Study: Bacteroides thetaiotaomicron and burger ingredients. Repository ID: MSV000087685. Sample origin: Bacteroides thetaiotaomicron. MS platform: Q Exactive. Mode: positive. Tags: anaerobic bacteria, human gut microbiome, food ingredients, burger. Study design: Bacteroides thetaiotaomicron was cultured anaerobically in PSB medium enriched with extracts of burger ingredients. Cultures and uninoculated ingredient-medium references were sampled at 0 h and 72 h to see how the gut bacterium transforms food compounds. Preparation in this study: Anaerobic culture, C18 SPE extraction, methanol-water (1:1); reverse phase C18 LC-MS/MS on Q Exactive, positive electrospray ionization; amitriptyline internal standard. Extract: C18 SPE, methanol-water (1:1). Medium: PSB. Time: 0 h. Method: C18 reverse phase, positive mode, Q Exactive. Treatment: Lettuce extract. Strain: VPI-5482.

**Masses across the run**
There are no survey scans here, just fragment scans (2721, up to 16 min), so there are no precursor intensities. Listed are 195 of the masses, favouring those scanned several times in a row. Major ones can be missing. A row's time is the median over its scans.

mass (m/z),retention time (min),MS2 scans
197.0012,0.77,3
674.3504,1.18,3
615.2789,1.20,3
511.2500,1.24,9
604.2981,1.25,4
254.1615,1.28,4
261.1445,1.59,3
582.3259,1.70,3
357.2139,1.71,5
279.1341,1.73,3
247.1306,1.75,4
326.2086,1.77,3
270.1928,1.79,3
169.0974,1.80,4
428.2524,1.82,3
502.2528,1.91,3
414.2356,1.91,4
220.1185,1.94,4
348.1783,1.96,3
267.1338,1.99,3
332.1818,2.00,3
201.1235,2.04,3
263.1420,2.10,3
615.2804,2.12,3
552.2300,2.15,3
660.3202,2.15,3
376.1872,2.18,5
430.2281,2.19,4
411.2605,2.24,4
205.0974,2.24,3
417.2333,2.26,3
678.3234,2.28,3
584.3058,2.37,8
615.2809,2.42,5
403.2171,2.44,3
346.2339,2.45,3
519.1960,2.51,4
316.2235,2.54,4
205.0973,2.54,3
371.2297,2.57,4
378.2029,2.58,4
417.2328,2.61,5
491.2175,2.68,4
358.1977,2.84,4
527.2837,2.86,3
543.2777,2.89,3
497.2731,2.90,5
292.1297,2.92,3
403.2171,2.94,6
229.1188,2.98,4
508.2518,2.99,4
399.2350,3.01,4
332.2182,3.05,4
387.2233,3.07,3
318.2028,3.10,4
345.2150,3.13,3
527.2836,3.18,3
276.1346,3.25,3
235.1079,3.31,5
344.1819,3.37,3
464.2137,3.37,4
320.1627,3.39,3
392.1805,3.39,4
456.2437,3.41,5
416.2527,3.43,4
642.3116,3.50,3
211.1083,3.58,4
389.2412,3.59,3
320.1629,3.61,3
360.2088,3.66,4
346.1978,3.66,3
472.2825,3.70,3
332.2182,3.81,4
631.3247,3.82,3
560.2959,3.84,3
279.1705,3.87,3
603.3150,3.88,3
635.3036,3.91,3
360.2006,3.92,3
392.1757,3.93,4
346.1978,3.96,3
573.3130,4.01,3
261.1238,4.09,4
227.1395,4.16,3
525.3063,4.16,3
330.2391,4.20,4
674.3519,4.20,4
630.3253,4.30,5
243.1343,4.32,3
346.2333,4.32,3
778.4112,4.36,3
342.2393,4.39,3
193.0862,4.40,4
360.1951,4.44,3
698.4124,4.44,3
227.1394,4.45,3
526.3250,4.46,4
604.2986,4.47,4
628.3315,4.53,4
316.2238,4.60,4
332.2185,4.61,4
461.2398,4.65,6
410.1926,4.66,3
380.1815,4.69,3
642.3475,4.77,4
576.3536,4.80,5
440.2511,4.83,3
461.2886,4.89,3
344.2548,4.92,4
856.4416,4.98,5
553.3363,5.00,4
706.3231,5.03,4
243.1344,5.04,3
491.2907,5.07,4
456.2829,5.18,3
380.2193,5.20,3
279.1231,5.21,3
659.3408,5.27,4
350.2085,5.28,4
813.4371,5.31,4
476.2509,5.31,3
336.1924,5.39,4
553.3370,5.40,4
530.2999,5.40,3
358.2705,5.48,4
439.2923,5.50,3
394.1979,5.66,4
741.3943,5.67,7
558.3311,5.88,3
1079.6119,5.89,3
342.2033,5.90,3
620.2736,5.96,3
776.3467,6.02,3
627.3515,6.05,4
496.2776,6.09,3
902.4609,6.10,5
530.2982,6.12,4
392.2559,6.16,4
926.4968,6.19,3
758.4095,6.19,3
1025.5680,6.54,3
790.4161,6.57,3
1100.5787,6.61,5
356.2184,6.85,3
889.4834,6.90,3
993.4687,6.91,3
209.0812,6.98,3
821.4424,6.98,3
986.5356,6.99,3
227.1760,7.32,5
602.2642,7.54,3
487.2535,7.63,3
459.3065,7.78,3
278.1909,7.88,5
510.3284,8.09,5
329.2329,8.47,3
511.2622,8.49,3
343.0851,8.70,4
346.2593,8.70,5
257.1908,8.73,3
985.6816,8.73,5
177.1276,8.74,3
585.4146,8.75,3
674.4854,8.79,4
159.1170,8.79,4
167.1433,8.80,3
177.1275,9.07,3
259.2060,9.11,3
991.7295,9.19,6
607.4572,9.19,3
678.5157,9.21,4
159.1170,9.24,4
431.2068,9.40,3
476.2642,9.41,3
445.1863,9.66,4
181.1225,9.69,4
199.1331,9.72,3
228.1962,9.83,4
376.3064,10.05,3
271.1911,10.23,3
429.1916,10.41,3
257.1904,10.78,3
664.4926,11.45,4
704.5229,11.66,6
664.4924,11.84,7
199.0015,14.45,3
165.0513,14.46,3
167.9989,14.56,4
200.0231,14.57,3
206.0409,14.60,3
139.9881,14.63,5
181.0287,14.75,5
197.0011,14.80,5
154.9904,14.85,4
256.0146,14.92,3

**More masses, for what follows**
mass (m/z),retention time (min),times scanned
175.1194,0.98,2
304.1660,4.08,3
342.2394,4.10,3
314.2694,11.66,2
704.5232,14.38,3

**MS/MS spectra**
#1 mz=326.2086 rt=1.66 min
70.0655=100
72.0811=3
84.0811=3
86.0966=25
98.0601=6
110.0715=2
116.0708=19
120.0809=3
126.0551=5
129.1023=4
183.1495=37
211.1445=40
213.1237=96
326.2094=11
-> [M+H]+ of C16H27N3O4; a weak lead is Ile-Pro-Pro, CCC(C)C(N)C(=O)N1CCCC1C(=O)N1CCCC1C(=O)O or something close to it. Likely class: Polypeptides.
Peak assignments: 70.0655: C4H8N+; 86.0966: C5H12N+; 98.0601: C5H8NO+; 116.0708: C5H10NO2+; 126.0551: C6H8NO2+; 183.1495: C10H19N2O+; 211.1445: C11H19N2O2+; 213.1237: C10H17N2O3+; 326.2094: C16H28N3O4+ precursor

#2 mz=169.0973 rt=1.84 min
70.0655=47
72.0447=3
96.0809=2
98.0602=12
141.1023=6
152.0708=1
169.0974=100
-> Likely Cyclo(-Ala-Pro), CC1N=C(O)C2CCCN2C1=O (C8H12N2O2, [M+H]+). Likely class: Carboxylic acids and derivatives.
Peak assignments: 70.0655: C4H8N+ pyrrolinium (proline/pyrrolidine immonium); 72.0447: C3H6NO+ (C5H7NO lost); 98.0602: C5H8NO+ (C3H5NO lost); 141.1023: C7H13N2O+ (CO lost); 169.0974: C8H13N2O2+ precursor
Chance of each structure for C8H12N2O2 [M+H]+: Cyclo(-Ala-Pro), CC1N=C(O)C2CCCN2C1=O, p=0.71; other, p=0.29

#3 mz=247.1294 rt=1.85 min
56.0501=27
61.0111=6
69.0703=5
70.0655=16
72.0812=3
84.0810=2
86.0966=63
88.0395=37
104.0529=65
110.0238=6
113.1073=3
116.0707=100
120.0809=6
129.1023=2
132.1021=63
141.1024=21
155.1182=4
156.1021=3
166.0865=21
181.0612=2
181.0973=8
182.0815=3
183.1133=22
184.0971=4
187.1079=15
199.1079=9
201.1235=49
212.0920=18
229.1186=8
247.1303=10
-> [M+H]+ of C10H18N2O5; a weak lead is Asp-Ile, CCC(C)C(NC(=O)C(N)CC(=O)O)C(=O)O or something close to it. Likely class: Carboxylic acids and derivatives.
Peak assignments: 56.0501: C3H6N+; 69.0703: C5H9+; 70.0655: C4H8N+; 86.0966: C5H12N+; 88.0395: C3H6NO2+; 110.0238: C5H4NO2+; 116.0707: C5H10NO2+; 120.0809: C8H10N+; 132.1021: C6H14NO2+; 141.1024: C7H13N2O+; 155.1182: C8H15N2O+ (C2H4O4 lost); 166.0865: C9H12NO2+; 181.0973: C9H13N2O2+; 183.1133: C9H15N2O2+ (CH2O2 + H2O lost); 184.0971: C9H14NO3+ (CH5NO2 lost); 187.1079: C8H15N2O3+ (C2H4O2 lost); 199.1079: C9H15N2O3+ (CH4O2 lost); 201.1235: C9H17N2O3+ (CH2O2 lost); 212.0920: C10H14NO4+ (H2O + NH3 lost); 229.1186: C10H17N2O4+ (H2O lost); 247.1303: C10H19N2O5+ precursor

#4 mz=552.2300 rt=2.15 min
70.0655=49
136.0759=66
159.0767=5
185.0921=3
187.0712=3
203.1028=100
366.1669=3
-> [M+H]+ of C24H33N5O10; a weak lead is CC(NC(=O)C(N)CC(=O)O)C(=O)NC(Cc1ccc(O)cc1)C(=O)N1CCCC1C(=O)NC(CO)C(=O)O or something close to it. Likely class: Polypeptides.
Peak assignments: 70.0655: C4H8N+; 136.0759: C8H10NO+; 159.0767: C6H11N2O3+; 203.1028: C8H15N2O4+
Chance of each structure for C24H33N5O10 [M+H]+: CC(NC(=O)C(N)CC(=O)O)C(=O)NC(Cc1ccc(O)cc1)C(=O)N1CCCC1C(=O)NC(CO)C(=O)O, p=0.24; NCC(=O)NC(CCC(=O)O)C(=O)NC(Cc1ccc(O)cc1)C(=O)N1CCCC1C(=O)NC(CO)C(=O)O (in silico), p=0.03; other, p=0.73

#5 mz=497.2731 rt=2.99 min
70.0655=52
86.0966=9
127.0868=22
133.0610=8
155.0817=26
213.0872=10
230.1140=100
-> [M+H]+ of C22H36N6O7; a weak lead is CCC(C)C(NC(=O)C1CCCN1C(=O)CN)C(=O)N1CCCC1C(=O)NC(CC(N)=O)C(=O)O or something close to it. Likely class: Polypeptides.
Peak assignments: 70.0655: C4H8N+; 86.0966: C5H12N+; 127.0868: C6H11N2O+; 133.0610: C4H9N2O3+; 155.0817: C7H11N2O2+; 213.0872: C9H13N2O4+; 230.1140: C9H16N3O4+
Chance of each structure for C22H36N6O7 [M+H]+: CCC(C)C(NC(=O)C1CCCN1C(=O)CN)C(=O)N1CCCC1C(=O)NC(CC(N)=O)C(=O)O, p=0.20; CC(C)CC(NC(=O)C1CCCN1C(=O)CN)C(=O)N1CCCC1C(=O)NC(CC(N)=O)C(=O)O (in silico), p=0.06; other, p=0.74

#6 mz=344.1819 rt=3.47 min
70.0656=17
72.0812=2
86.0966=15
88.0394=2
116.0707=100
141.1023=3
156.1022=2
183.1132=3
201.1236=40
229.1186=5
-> [M+H]+ of C15H25N3O6; a weak lead is Asp-Ile-Pro, CCC(C)C(NC(=O)C(N)CC(=O)O)C(=O)N1CCCC1C(=O)O or something close to it. Likely class: Carboxylic acids and derivatives.
Peak assignments: 70.0656: C4H8N+; 86.0966: C5H12N+; 116.0707: C5H10NO2+; 201.1236: C9H17N2O3+; 229.1186: C10H17N2O4+

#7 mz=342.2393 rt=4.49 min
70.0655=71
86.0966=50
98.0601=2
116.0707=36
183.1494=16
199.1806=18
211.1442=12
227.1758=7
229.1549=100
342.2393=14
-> Neutral formula C17H31N3O4 ([M+H]+); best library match diprotin A, SMILES CCC(C)C(N)C(=O)N1CCCC1C(=O)NC(C(=O)O)C(C)CC. A positional isomer or stereoisomer could give the same spectrum. Belongs to Organic acids and derivatives / Carboxylic acids and derivatives.
Peak assignments: 70.0655: C4H8N+; 86.0966: C5H12N+; 98.0601: C5H8NO+; 116.0707: C5H10NO2+; 183.1494: C10H19N2O+; 211.1442: C11H19N2O2+; 229.1549: C11H21N2O3+; 342.2393: C17H32N3O4+ precursor

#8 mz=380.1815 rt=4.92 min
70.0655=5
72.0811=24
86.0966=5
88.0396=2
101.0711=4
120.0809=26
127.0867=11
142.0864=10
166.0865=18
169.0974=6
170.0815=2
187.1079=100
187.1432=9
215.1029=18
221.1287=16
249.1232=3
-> [M+H]+ of C18H25N3O6; probably Asp-Val-Phe, CC(C)C(NC(=O)C(N)CC(=O)O)C(=O)NC(Cc1ccccc1)C(=O)O or a near isomer. Likely class: Polypeptides.
Peak assignments: 70.0655: C4H8N+; 72.0811: C4H10N+; 86.0966: C5H12N+; 120.0809: C8H10N+; 127.0867: C6H11N2O+; 142.0864: C7H12NO2+; 166.0865: C9H12NO2+; 169.0974: C8H13N2O2+; 187.1079: C8H15N2O3+; 215.1029: C9H15N2O4+; 221.1287: C12H17N2O2+

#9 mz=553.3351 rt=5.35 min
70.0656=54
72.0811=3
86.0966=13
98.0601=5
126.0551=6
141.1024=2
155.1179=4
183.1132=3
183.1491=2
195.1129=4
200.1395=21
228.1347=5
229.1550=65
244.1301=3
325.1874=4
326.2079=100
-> [M+H]+ of C26H44N6O7; a weak lead is CCC(C)C(NC(=O)C(N)CC(N)=O)C(=O)N1CCCC1C(=O)N1CCCC1C(=O)NC(CC(C)C)C(=O)O or something close to it. Likely class: Polypeptides. This scan alone may not settle the call.
Peak assignments: 70.0656: C4H8N+; 86.0966: C5H12N+; 98.0601: C5H8NO+; 126.0551: C6H8NO2+; 195.1129: C10H15N2O2+; 200.1395: C9H18N3O2+; 228.1347: C10H18N3O3+; 229.1550: C11H21N2O3+; 325.1874: C15H25N4O4+; 326.2079: C16H28N3O4+

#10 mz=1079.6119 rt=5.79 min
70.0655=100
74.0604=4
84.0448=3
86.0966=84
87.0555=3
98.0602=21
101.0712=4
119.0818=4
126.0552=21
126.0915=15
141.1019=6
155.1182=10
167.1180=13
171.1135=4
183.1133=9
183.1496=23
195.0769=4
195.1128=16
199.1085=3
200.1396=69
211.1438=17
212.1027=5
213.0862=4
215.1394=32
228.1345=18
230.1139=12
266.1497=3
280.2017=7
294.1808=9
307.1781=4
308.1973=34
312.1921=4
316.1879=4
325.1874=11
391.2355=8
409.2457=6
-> [M+H]+ of C49H82N12O15; a weak lead is CCC(C)C(NC(=O)C(N)CC(N)=O)C(=O)N1CCCC1C(=O)N1CCCC1C(=O)NC(CC(C)C)C(=O)NC(C(=O)NC(CCC(N)=O)C(=O)NC(C(=O)N1CCCC1C(=O)NC(C(=O)O)C(C)C)C(C)O)C(C)O or something close to it.
Peak assignments: 70.0655: C4H8N+; 74.0604: C3H8NO+; 86.0966: C5H12N+; 98.0602: C5H8NO+; 101.0712: C4H9N2O+; 126.0552: C6H8NO2+; 126.0915: C7H12NO+; 141.1019: C7H13N2O+; 155.1182: C8H15N2O+; 167.1180: C9H15N2O+; 183.1133: C9H15N2O2+; 183.1496: C10H19N2O+; 195.1128: C10H15N2O2+; 200.1396: C9H18N3O2+; 211.1438: C11H19N2O2+; 212.1027: C9H14N3O3+; 215.1394: C10H19N2O3+; 228.1345: C10H18N3O3+; 230.1139: C9H16N3O4+; 280.2017: C15H26N3O2+; 294.1808: C15H24N3O3+; 308.1973: C16H26N3O3+; 325.1874: C15H25N4O4+
Chance of each structure for C49H82N12O15 [M+H]+: CCC(C)C(NC(=O)C(N)CC(N)=O)C(=O)N1CCCC1C(=O)N1CCCC1C(=O)NC(CC(C)C)C(=O)NC(C(=O)NC(CCC(N)=O)C(=O)NC(C(=O)N1CCCC1C(=O)NC(C(=O)O)C(C)C)C(C)O)C(C)O, p=0.25; other, p=0.75

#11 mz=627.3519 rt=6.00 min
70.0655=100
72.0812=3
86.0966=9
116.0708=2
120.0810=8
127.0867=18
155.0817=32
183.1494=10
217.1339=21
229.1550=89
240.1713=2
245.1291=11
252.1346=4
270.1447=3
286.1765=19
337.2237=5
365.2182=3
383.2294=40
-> [M+H]+ of C32H46N6O7; probably Isoleucine, L-prolyl-phenylalanyl-prolylglycyl-prolyl-, CCC(C)C(NC(=O)C1CCCN1C(=O)CNC(=O)C1CCCN1C(=O)C(Cc1ccccc1)NC(=O)C1CCCN1)C(=O)O or a near isomer. Likely class: Polypeptides.
Peak assignments: 70.0655: C4H8N+; 86.0966: C5H12N+; 120.0810: C8H10N+; 127.0867: C6H11N2O+; 155.0817: C7H11N2O2+; 183.1494: C10H19N2O+; 217.1339: C13H17N2O+; 229.1550: C11H21N2O3+; 245.1291: C14H17N2O2+; 252.1346: C12H18N3O3+; 286.1765: C13H24N3O4+; 383.2294: C18H31N4O5+

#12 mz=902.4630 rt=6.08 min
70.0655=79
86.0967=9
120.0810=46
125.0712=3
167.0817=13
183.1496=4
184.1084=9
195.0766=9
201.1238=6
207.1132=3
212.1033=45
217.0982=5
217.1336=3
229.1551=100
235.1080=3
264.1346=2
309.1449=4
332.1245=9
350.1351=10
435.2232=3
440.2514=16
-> [M+H]+ of C42H63N9O13; a weak lead is CCC(C)C(NC(=O)C1CCCN1C(=O)C(CC(N)=O)NC(=O)C1CCCN1C(=O)C(NC(=O)C(CC(=O)O)NC(=O)C(CO)NC(=O)C(N)Cc1ccccc1)C(C)CC)C(=O)O or something close to it. Likely class: Peptidomimetics.
Peak assignments: 70.0655: C4H8N+; 86.0967: C5H12N+; 120.0810: C8H10N+; 167.0817: C8H11N2O2+; 184.1084: C8H14N3O2+; 195.0766: C9H11N2O3+; 201.1238: C9H17N2O3+; 212.1033: C9H14N3O3+; 217.0982: C12H13N2O2+; 229.1551: C11H21N2O3+; 309.1449: C15H21N2O5+; 332.1245: C16H18N3O5+; 350.1351: C16H20N3O6+
Chance of each structure for C42H63N9O13 [M+H]+: CCC(C)C(NC(=O)C1CCCN1C(=O)C(CC(N)=O)NC(=O)C1CCCN1C(=O)C(NC(=O)C(CC(=O)O)NC(=O)C(CO)NC(=O)C(N)Cc1ccccc1)C(C)CC)C(=O)O, p=0.28; CCC(C)C(NC(=O)C(CC(=O)O)NC(=O)C(CO)NC(=O)C(N)Cc1ccccc1)C(=O)N1CCCC1C(=O)NC(CC(N)=O)C(=O)N1CCCC1C(=O)NC(CC(C)C)C(=O)O (in silico), p=0.03; other, p=0.69

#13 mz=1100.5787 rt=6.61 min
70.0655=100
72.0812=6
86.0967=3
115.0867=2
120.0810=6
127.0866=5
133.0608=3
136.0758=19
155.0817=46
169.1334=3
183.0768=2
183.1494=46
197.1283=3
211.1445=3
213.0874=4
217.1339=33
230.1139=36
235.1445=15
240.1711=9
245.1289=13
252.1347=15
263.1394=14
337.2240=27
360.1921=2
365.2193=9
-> [M+H]+ of C55H77N11O13; a weak lead is CCC(C)C(NC(=O)C1CCCN1C(=O)CNC(=O)C1CCCN1C(=O)C(Cc1ccccc1)NC(=O)C1CCCN1C(=O)C(Cc1ccc(O)cc1)NC(=O)C(N)C(C)C)C(=O)N1CCCC1C(=O)NC(CC(N)=O)C(=O)O or something close to it. Likely class: Carboxylic acids and derivatives.
Peak assignments: 70.0655: C4H8N+; 72.0812: C4H10N+; 120.0810: C8H10N+; 127.0866: C6H11N2O+; 136.0758: C8H10NO+; 155.0817: C7H11N2O2+; 183.1494: C10H19N2O+; 213.0874: C9H13N2O4+; 217.1339: C13H17N2O+; 230.1139: C9H16N3O4+; 235.1445: C13H19N2O2+; 240.1711: C12H22N3O2+; 245.1289: C14H17N2O2+; 252.1347: C12H18N3O3+; 263.1394: C14H19N2O3+; 337.2240: C17H29N4O3+

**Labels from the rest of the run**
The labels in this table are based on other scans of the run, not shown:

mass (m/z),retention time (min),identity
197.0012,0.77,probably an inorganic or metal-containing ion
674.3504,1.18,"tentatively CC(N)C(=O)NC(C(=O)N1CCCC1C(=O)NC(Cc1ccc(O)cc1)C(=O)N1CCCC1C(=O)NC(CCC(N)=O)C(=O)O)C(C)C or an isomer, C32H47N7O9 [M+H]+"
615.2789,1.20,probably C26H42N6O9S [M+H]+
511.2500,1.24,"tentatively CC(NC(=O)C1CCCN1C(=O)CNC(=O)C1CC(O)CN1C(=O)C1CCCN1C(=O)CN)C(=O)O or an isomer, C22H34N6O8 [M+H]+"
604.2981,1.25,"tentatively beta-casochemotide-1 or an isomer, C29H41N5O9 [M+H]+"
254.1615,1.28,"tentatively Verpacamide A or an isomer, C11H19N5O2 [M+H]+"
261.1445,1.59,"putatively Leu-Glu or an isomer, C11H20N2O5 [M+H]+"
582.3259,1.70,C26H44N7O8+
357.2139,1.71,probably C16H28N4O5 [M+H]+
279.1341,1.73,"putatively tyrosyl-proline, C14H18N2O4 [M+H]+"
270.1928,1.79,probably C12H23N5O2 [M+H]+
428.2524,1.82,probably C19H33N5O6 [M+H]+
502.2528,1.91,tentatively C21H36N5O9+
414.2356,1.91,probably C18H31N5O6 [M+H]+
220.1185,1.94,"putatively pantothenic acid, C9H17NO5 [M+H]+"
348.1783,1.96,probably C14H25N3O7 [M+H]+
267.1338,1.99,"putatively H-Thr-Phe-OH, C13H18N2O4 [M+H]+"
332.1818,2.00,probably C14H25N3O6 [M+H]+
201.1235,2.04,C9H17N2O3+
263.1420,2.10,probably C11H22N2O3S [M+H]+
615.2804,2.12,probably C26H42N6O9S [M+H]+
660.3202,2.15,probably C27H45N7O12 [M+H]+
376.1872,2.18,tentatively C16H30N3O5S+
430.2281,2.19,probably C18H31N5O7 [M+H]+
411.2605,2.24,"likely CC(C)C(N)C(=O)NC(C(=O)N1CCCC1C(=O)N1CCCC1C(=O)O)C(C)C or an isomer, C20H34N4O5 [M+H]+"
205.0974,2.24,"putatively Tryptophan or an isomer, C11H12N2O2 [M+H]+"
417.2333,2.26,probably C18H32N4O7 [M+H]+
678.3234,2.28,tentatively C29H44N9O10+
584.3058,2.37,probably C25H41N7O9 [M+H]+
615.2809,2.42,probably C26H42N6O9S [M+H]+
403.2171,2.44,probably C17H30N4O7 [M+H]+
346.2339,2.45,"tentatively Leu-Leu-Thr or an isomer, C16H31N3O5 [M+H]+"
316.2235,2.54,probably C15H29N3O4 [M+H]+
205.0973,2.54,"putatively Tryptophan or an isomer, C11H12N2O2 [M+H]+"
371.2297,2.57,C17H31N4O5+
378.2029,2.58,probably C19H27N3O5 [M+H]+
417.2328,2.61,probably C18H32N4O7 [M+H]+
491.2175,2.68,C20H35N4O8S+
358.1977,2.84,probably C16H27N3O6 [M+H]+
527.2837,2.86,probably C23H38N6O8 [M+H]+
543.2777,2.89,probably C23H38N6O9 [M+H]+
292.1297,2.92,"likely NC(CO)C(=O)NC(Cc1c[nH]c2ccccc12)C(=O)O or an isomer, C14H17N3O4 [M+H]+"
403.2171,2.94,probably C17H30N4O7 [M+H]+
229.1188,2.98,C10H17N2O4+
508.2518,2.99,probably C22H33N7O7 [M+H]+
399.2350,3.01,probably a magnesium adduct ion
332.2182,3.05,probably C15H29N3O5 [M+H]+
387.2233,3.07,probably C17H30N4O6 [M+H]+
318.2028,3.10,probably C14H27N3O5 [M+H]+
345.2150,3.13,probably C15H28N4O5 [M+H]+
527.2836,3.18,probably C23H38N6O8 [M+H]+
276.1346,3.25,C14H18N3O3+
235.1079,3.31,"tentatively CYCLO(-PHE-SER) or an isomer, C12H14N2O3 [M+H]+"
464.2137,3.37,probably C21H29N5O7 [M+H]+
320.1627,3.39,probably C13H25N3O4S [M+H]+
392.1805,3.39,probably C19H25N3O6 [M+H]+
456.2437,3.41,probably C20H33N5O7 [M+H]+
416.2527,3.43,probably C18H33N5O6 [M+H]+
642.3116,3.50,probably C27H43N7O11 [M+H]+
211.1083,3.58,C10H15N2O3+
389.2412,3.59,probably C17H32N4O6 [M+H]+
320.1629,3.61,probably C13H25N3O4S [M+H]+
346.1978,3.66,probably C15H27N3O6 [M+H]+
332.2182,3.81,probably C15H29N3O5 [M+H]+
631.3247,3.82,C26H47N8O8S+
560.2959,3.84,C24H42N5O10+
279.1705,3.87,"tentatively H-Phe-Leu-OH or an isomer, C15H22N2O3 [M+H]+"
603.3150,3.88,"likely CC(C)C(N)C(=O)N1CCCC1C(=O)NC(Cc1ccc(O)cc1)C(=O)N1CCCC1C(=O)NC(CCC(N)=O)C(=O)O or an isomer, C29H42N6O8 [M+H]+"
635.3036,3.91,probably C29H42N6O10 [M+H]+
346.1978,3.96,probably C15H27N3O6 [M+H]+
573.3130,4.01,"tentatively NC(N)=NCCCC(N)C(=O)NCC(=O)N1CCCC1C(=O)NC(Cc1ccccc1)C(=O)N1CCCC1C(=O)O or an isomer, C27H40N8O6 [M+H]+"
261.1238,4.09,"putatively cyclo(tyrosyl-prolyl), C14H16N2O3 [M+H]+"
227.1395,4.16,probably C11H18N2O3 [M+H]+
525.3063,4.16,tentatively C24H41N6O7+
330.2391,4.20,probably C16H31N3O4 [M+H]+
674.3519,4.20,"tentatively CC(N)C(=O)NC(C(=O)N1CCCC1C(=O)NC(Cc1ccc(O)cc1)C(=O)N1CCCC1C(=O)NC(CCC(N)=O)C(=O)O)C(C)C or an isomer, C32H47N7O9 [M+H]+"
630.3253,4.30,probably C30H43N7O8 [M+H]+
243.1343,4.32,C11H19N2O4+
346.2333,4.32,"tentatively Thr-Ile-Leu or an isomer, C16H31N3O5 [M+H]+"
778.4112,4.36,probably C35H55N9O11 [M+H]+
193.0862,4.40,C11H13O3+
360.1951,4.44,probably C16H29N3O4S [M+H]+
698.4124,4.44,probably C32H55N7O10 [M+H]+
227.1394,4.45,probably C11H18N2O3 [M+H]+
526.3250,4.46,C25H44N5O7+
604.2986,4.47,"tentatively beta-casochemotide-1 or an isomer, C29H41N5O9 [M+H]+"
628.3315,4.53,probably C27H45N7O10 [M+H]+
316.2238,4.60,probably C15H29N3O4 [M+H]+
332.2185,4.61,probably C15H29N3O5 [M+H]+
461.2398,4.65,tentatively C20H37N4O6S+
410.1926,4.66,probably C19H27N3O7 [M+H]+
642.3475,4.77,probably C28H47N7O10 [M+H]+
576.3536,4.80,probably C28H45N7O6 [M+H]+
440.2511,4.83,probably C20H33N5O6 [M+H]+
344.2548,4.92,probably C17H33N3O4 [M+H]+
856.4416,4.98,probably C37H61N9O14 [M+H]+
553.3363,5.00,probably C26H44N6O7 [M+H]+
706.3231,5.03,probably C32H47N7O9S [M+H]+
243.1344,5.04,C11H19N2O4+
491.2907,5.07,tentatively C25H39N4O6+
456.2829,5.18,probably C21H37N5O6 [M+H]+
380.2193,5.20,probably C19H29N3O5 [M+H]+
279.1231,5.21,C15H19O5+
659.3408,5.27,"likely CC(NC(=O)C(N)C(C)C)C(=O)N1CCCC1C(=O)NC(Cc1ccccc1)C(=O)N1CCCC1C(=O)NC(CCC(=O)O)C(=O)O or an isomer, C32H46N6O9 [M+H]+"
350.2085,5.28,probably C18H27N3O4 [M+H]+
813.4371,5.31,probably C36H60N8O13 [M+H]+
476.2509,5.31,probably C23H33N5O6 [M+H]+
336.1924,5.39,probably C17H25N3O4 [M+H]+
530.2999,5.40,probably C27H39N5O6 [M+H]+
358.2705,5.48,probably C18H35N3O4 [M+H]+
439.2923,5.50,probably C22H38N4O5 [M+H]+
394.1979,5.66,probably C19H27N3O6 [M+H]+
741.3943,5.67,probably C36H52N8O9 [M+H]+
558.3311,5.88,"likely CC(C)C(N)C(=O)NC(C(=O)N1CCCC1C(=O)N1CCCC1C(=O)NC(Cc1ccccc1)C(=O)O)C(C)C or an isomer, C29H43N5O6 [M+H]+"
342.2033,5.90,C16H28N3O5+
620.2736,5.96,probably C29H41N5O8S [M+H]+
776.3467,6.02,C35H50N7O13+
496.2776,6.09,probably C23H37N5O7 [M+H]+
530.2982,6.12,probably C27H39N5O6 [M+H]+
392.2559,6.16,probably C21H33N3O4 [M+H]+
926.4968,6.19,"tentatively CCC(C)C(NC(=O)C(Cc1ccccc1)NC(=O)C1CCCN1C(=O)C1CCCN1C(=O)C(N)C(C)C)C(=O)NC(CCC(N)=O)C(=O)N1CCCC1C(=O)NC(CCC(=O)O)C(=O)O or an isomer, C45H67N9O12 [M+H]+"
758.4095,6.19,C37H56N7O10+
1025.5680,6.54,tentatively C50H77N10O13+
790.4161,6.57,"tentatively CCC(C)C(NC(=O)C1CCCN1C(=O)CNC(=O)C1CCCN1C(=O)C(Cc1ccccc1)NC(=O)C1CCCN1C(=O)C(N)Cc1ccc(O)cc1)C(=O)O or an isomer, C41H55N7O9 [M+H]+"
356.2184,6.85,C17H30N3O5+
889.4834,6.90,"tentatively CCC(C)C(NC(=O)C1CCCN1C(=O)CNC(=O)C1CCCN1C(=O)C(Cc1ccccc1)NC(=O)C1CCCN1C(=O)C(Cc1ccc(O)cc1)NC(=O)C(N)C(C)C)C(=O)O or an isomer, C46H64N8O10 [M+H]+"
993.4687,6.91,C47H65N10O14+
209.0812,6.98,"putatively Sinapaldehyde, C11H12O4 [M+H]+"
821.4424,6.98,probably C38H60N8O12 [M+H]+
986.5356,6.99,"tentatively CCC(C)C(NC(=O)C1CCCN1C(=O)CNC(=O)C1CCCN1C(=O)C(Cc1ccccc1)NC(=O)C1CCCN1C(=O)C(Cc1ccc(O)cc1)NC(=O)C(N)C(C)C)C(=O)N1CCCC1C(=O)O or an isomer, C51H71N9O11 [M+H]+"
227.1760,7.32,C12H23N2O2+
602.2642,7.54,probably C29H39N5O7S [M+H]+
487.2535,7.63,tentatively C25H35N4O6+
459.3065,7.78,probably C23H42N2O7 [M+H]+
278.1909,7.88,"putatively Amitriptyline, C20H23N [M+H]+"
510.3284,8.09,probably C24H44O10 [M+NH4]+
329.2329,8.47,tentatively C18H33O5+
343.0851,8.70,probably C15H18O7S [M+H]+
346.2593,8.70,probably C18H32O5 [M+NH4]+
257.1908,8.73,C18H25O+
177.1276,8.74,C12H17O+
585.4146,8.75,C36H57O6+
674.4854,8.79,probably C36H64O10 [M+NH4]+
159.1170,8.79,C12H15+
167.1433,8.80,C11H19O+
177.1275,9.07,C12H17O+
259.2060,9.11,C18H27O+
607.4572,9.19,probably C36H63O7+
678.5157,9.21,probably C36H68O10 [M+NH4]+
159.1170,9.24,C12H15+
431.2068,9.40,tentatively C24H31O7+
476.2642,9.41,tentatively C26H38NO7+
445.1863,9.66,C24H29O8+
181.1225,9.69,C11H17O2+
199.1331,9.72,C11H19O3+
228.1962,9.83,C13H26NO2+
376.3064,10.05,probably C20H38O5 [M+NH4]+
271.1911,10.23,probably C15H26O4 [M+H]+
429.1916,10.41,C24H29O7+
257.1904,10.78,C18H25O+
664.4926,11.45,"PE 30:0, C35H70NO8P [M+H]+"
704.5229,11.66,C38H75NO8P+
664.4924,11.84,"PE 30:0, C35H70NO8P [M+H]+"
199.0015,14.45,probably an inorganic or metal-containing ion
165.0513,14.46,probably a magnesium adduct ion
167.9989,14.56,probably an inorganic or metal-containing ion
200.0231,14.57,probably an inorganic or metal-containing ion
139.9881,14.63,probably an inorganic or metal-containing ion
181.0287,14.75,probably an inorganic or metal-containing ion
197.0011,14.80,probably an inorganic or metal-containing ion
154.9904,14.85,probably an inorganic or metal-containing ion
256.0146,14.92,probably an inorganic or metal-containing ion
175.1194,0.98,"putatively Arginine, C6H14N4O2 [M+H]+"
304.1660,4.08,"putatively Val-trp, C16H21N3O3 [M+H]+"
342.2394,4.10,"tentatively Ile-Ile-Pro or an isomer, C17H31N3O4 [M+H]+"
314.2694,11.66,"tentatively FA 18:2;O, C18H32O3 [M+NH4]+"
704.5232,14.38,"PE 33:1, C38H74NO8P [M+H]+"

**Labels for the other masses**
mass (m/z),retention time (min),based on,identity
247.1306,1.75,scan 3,"tentatively Asp-Ile or an isomer, C10H18N2O5 [M+H]+"
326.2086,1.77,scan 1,"tentatively Ile-Pro-Pro or an isomer, C16H27N3O4 [M+H]+"
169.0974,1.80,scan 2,"likely Cyclo(-Ala-Pro), C8H12N2O2 [M+H]+"
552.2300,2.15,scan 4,"tentatively CC(NC(=O)C(N)CC(=O)O)C(=O)NC(Cc1ccc(O)cc1)C(=O)N1CCCC1C(=O)NC(CO)C(=O)O or an isomer, C24H33N5O10 [M+H]+"
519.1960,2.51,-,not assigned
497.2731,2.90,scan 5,"tentatively CCC(C)C(NC(=O)C1CCCN1C(=O)CN)C(=O)N1CCCC1C(=O)NC(CC(N)=O)C(=O)O or an isomer, C22H36N6O7 [M+H]+"
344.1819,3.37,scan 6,"tentatively Asp-Ile-Pro or an isomer, C15H25N3O6 [M+H]+"
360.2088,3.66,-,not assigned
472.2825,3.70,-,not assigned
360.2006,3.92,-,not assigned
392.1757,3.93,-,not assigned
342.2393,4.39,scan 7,"putatively diprotin A or an isomer, C17H31N3O4 [M+H]+"
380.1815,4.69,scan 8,"likely Asp-Val-Phe or an isomer, C18H25N3O6 [M+H]+"
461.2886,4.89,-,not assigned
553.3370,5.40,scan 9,"tentatively CCC(C)C(NC(=O)C(N)CC(N)=O)C(=O)N1CCCC1C(=O)N1CCCC1C(=O)NC(CC(C)C)C(=O)O or an isomer, C26H44N6O7 [M+H]+"
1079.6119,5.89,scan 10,"tentatively CCC(C)C(NC(=O)C(N)CC(N)=O)C(=O)N1CCCC1C(=O)N1CCCC1C(=O)NC(CC(C)C)C(=O)NC(C(=O)NC(CCC(N)=O)C(=O)NC(C(=O)N1CCCC1C(=O)NC(C(=O)O)C(C)C)C(C)O)C(C)O or an isomer, C49H82N12O15 [M+H]+"
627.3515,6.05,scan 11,"likely Isoleucine, L-prolyl-phenylalanyl-prolylglycyl-prolyl- or an isomer, C32H46N6O7 [M+H]+"
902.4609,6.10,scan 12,"tentatively CCC(C)C(NC(=O)C1CCCN1C(=O)C(CC(N)=O)NC(=O)C1CCCN1C(=O)C(NC(=O)C(CC(=O)O)NC(=O)C(CO)NC(=O)C(N)Cc1ccccc1)C(C)CC)C(=O)O or an isomer, C42H63N9O13 [M+H]+"
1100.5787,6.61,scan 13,"tentatively CCC(C)C(NC(=O)C1CCCN1C(=O)CNC(=O)C1CCCN1C(=O)C(Cc1ccccc1)NC(=O)C1CCCN1C(=O)C(Cc1ccc(O)cc1)NC(=O)C(N)C(C)C)C(=O)N1CCCC1C(=O)NC(CC(N)=O)C(=O)O or an isomer, C55H77N11O13 [M+H]+"
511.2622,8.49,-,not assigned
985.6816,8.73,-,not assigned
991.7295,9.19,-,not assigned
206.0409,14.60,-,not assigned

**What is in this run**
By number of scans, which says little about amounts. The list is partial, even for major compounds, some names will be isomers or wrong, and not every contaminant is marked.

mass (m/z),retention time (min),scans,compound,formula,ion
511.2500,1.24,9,tentatively CC(NC(=O)C1CCCN1C(=O)CNC(=O)C1CC(O)CN1C(=O)C1CCCN1C(=O)CN)C(=O)O or an isomer,C22H34N6O8,[M+H]+
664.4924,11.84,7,PE 30:0,C35H70NO8P,[M+H]+
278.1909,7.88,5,putatively Amitriptyline,C20H23N,[M+H]+
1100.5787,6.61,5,tentatively CCC(C)C(NC(=O)C1CCCN1C(=O)CNC(=O)C1CCCN1C(=O)C(Cc1ccccc1)NC(=O)C1CCCN1C(=O)C(Cc1ccc(O)cc1)NC(=O)C(N)C(C)C)C(=O)N1CCCC1C(=O)NC(CC(N)=O)C(=O)O or an isomer,C55H77N11O13,[M+H]+
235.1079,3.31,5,tentatively CYCLO(-PHE-SER) or an isomer,C12H14N2O3,[M+H]+
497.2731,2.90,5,tentatively CCC(C)C(NC(=O)C1CCCN1C(=O)CN)C(=O)N1CCCC1C(=O)NC(CC(N)=O)C(=O)O or an isomer,C22H36N6O7,[M+H]+
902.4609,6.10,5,tentatively CCC(C)C(NC(=O)C1CCCN1C(=O)C(CC(N)=O)NC(=O)C1CCCN1C(=O)C(NC(=O)C(CC(=O)O)NC(=O)C(CO)NC(=O)C(N)Cc1ccccc1)C(C)CC)C(=O)O or an isomer,C42H63N9O13,[M+H]+
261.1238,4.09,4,putatively cyclo(tyrosyl-prolyl),C14H16N2O3,[M+H]+
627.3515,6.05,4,"likely Isoleucine, L-prolyl-phenylalanyl-prolylglycyl-prolyl- or an isomer",C32H46N6O7,[M+H]+
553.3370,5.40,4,tentatively CCC(C)C(NC(=O)C(N)CC(N)=O)C(=O)N1CCCC1C(=O)N1CCCC1C(=O)NC(CC(C)C)C(=O)O or an isomer,C26H44N6O7,[M+H]+
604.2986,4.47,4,tentatively beta-casochemotide-1 or an isomer,C29H41N5O9,[M+H]+
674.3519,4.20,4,tentatively CC(N)C(=O)NC(C(=O)N1CCCC1C(=O)NC(Cc1ccc(O)cc1)C(=O)N1CCCC1C(=O)NC(CCC(N)=O)C(=O)O)C(C)C or an isomer,C32H47N7O9,[M+H]+
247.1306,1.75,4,tentatively Asp-Ile or an isomer,C10H18N2O5,[M+H]+
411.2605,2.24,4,likely CC(C)C(N)C(=O)NC(C(=O)N1CCCC1C(=O)N1CCCC1C(=O)O)C(C)C or an isomer,C20H34N4O5,[M+H]+
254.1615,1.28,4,tentatively Verpacamide A or an isomer,C11H19N5O2,[M+H]+
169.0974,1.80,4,likely Cyclo(-Ala-Pro),C8H12N2O2,[M+H]+
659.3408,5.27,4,likely CC(NC(=O)C(N)C(C)C)C(=O)N1CCCC1C(=O)NC(Cc1ccccc1)C(=O)N1CCCC1C(=O)NC(CCC(=O)O)C(=O)O or an isomer,C32H46N6O9,[M+H]+
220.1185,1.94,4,putatively pantothenic acid,C9H17NO5,[M+H]+
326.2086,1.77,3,tentatively Ile-Pro-Pro or an isomer,C16H27N3O4,[M+H]+
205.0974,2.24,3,putatively Tryptophan or an isomer,C11H12N2O2,[M+H]+
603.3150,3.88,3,likely CC(C)C(N)C(=O)N1CCCC1C(=O)NC(Cc1ccc(O)cc1)C(=O)N1CCCC1C(=O)NC(CCC(N)=O)C(=O)O or an isomer,C29H42N6O8,[M+H]+
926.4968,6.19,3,tentatively CCC(C)C(NC(=O)C(Cc1ccccc1)NC(=O)C1CCCN1C(=O)C1CCCN1C(=O)C(N)C(C)C)C(=O)NC(CCC(N)=O)C(=O)N1CCCC1C(=O)NC(CCC(=O)O)C(=O)O or an isomer,C45H67N9O12,[M+H]+
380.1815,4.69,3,likely Asp-Val-Phe or an isomer,C18H25N3O6,[M+H]+
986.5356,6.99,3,tentatively CCC(C)C(NC(=O)C1CCCN1C(=O)CNC(=O)C1CCCN1C(=O)C(Cc1ccccc1)NC(=O)C1CCCN1C(=O)C(Cc1ccc(O)cc1)NC(=O)C(N)C(C)C)C(=O)N1CCCC1C(=O)O or an isomer,C51H71N9O11,[M+H]+
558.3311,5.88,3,likely CC(C)C(N)C(=O)NC(C(=O)N1CCCC1C(=O)N1CCCC1C(=O)NC(Cc1ccccc1)C(=O)O)C(C)C or an isomer,C29H43N5O6,[M+H]+
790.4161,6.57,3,tentatively CCC(C)C(NC(=O)C1CCCN1C(=O)CNC(=O)C1CCCN1C(=O)C(Cc1ccccc1)NC(=O)C1CCCN1C(=O)C(N)Cc1ccc(O)cc1)C(=O)O or an isomer,C41H55N7O9,[M+H]+
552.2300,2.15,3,tentatively CC(NC(=O)C(N)CC(=O)O)C(=O)NC(Cc1ccc(O)cc1)C(=O)N1CCCC1C(=O)NC(CO)C(=O)O or an isomer,C24H33N5O10,[M+H]+
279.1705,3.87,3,tentatively H-Phe-Leu-OH or an isomer,C15H22N2O3,[M+H]+
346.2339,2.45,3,tentatively Leu-Leu-Thr or an isomer,C16H31N3O5,[M+H]+
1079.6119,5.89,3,tentatively CCC(C)C(NC(=O)C(N)CC(N)=O)C(=O)N1CCCC1C(=O)N1CCCC1C(=O)NC(CC(C)C)C(=O)NC(C(=O)NC(CCC(N)=O)C(=O)NC(C(=O)N1CCCC1C(=O)NC(C(=O)O)C(C)C)C(C)O)C(C)O or an isomer,C49H82N12O15,[M+H]+
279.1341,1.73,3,putatively tyrosyl-proline,C14H18N2O4,[M+H]+
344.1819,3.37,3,tentatively Asp-Ile-Pro or an isomer,C15H25N3O6,[M+H]+
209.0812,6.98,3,putatively Sinapaldehyde,C11H12O4,[M+H]+
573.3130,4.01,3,tentatively NC(N)=NCCCC(N)C(=O)NCC(=O)N1CCCC1C(=O)NC(Cc1ccccc1)C(=O)N1CCCC1C(=O)O or an isomer,C27H40N8O6,[M+H]+
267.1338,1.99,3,putatively H-Thr-Phe-OH,C13H18N2O4,[M+H]+
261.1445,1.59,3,putatively Leu-Glu or an isomer,C11H20N2O5,[M+H]+
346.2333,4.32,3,tentatively Thr-Ile-Leu or an isomer,C16H31N3O5,[M+H]+
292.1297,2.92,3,likely NC(CO)C(=O)NC(Cc1c[nH]c2ccccc12)C(=O)O or an isomer,C14H17N3O4,[M+H]+
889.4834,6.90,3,tentatively CCC(C)C(NC(=O)C1CCCN1C(=O)CNC(=O)C1CCCN1C(=O)C(Cc1ccccc1)NC(=O)C1CCCN1C(=O)C(Cc1ccc(O)cc1)NC(=O)C(N)C(C)C)C(=O)O or an isomer,C46H64N8O10,[M+H]+
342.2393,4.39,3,putatively diprotin A or an isomer,C17H31N3O4,[M+H]+
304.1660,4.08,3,putatively Val-trp,C16H21N3O3,[M+H]+
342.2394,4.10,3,tentatively Ile-Ile-Pro or an isomer,C17H31N3O4,[M+H]+
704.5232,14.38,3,PE 33:1,C38H74NO8P,[M+H]+
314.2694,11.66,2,tentatively FA 18:2;O,C18H32O3,[M+NH4]+
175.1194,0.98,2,putatively Arginine,C6H14N4O2,[M+H]+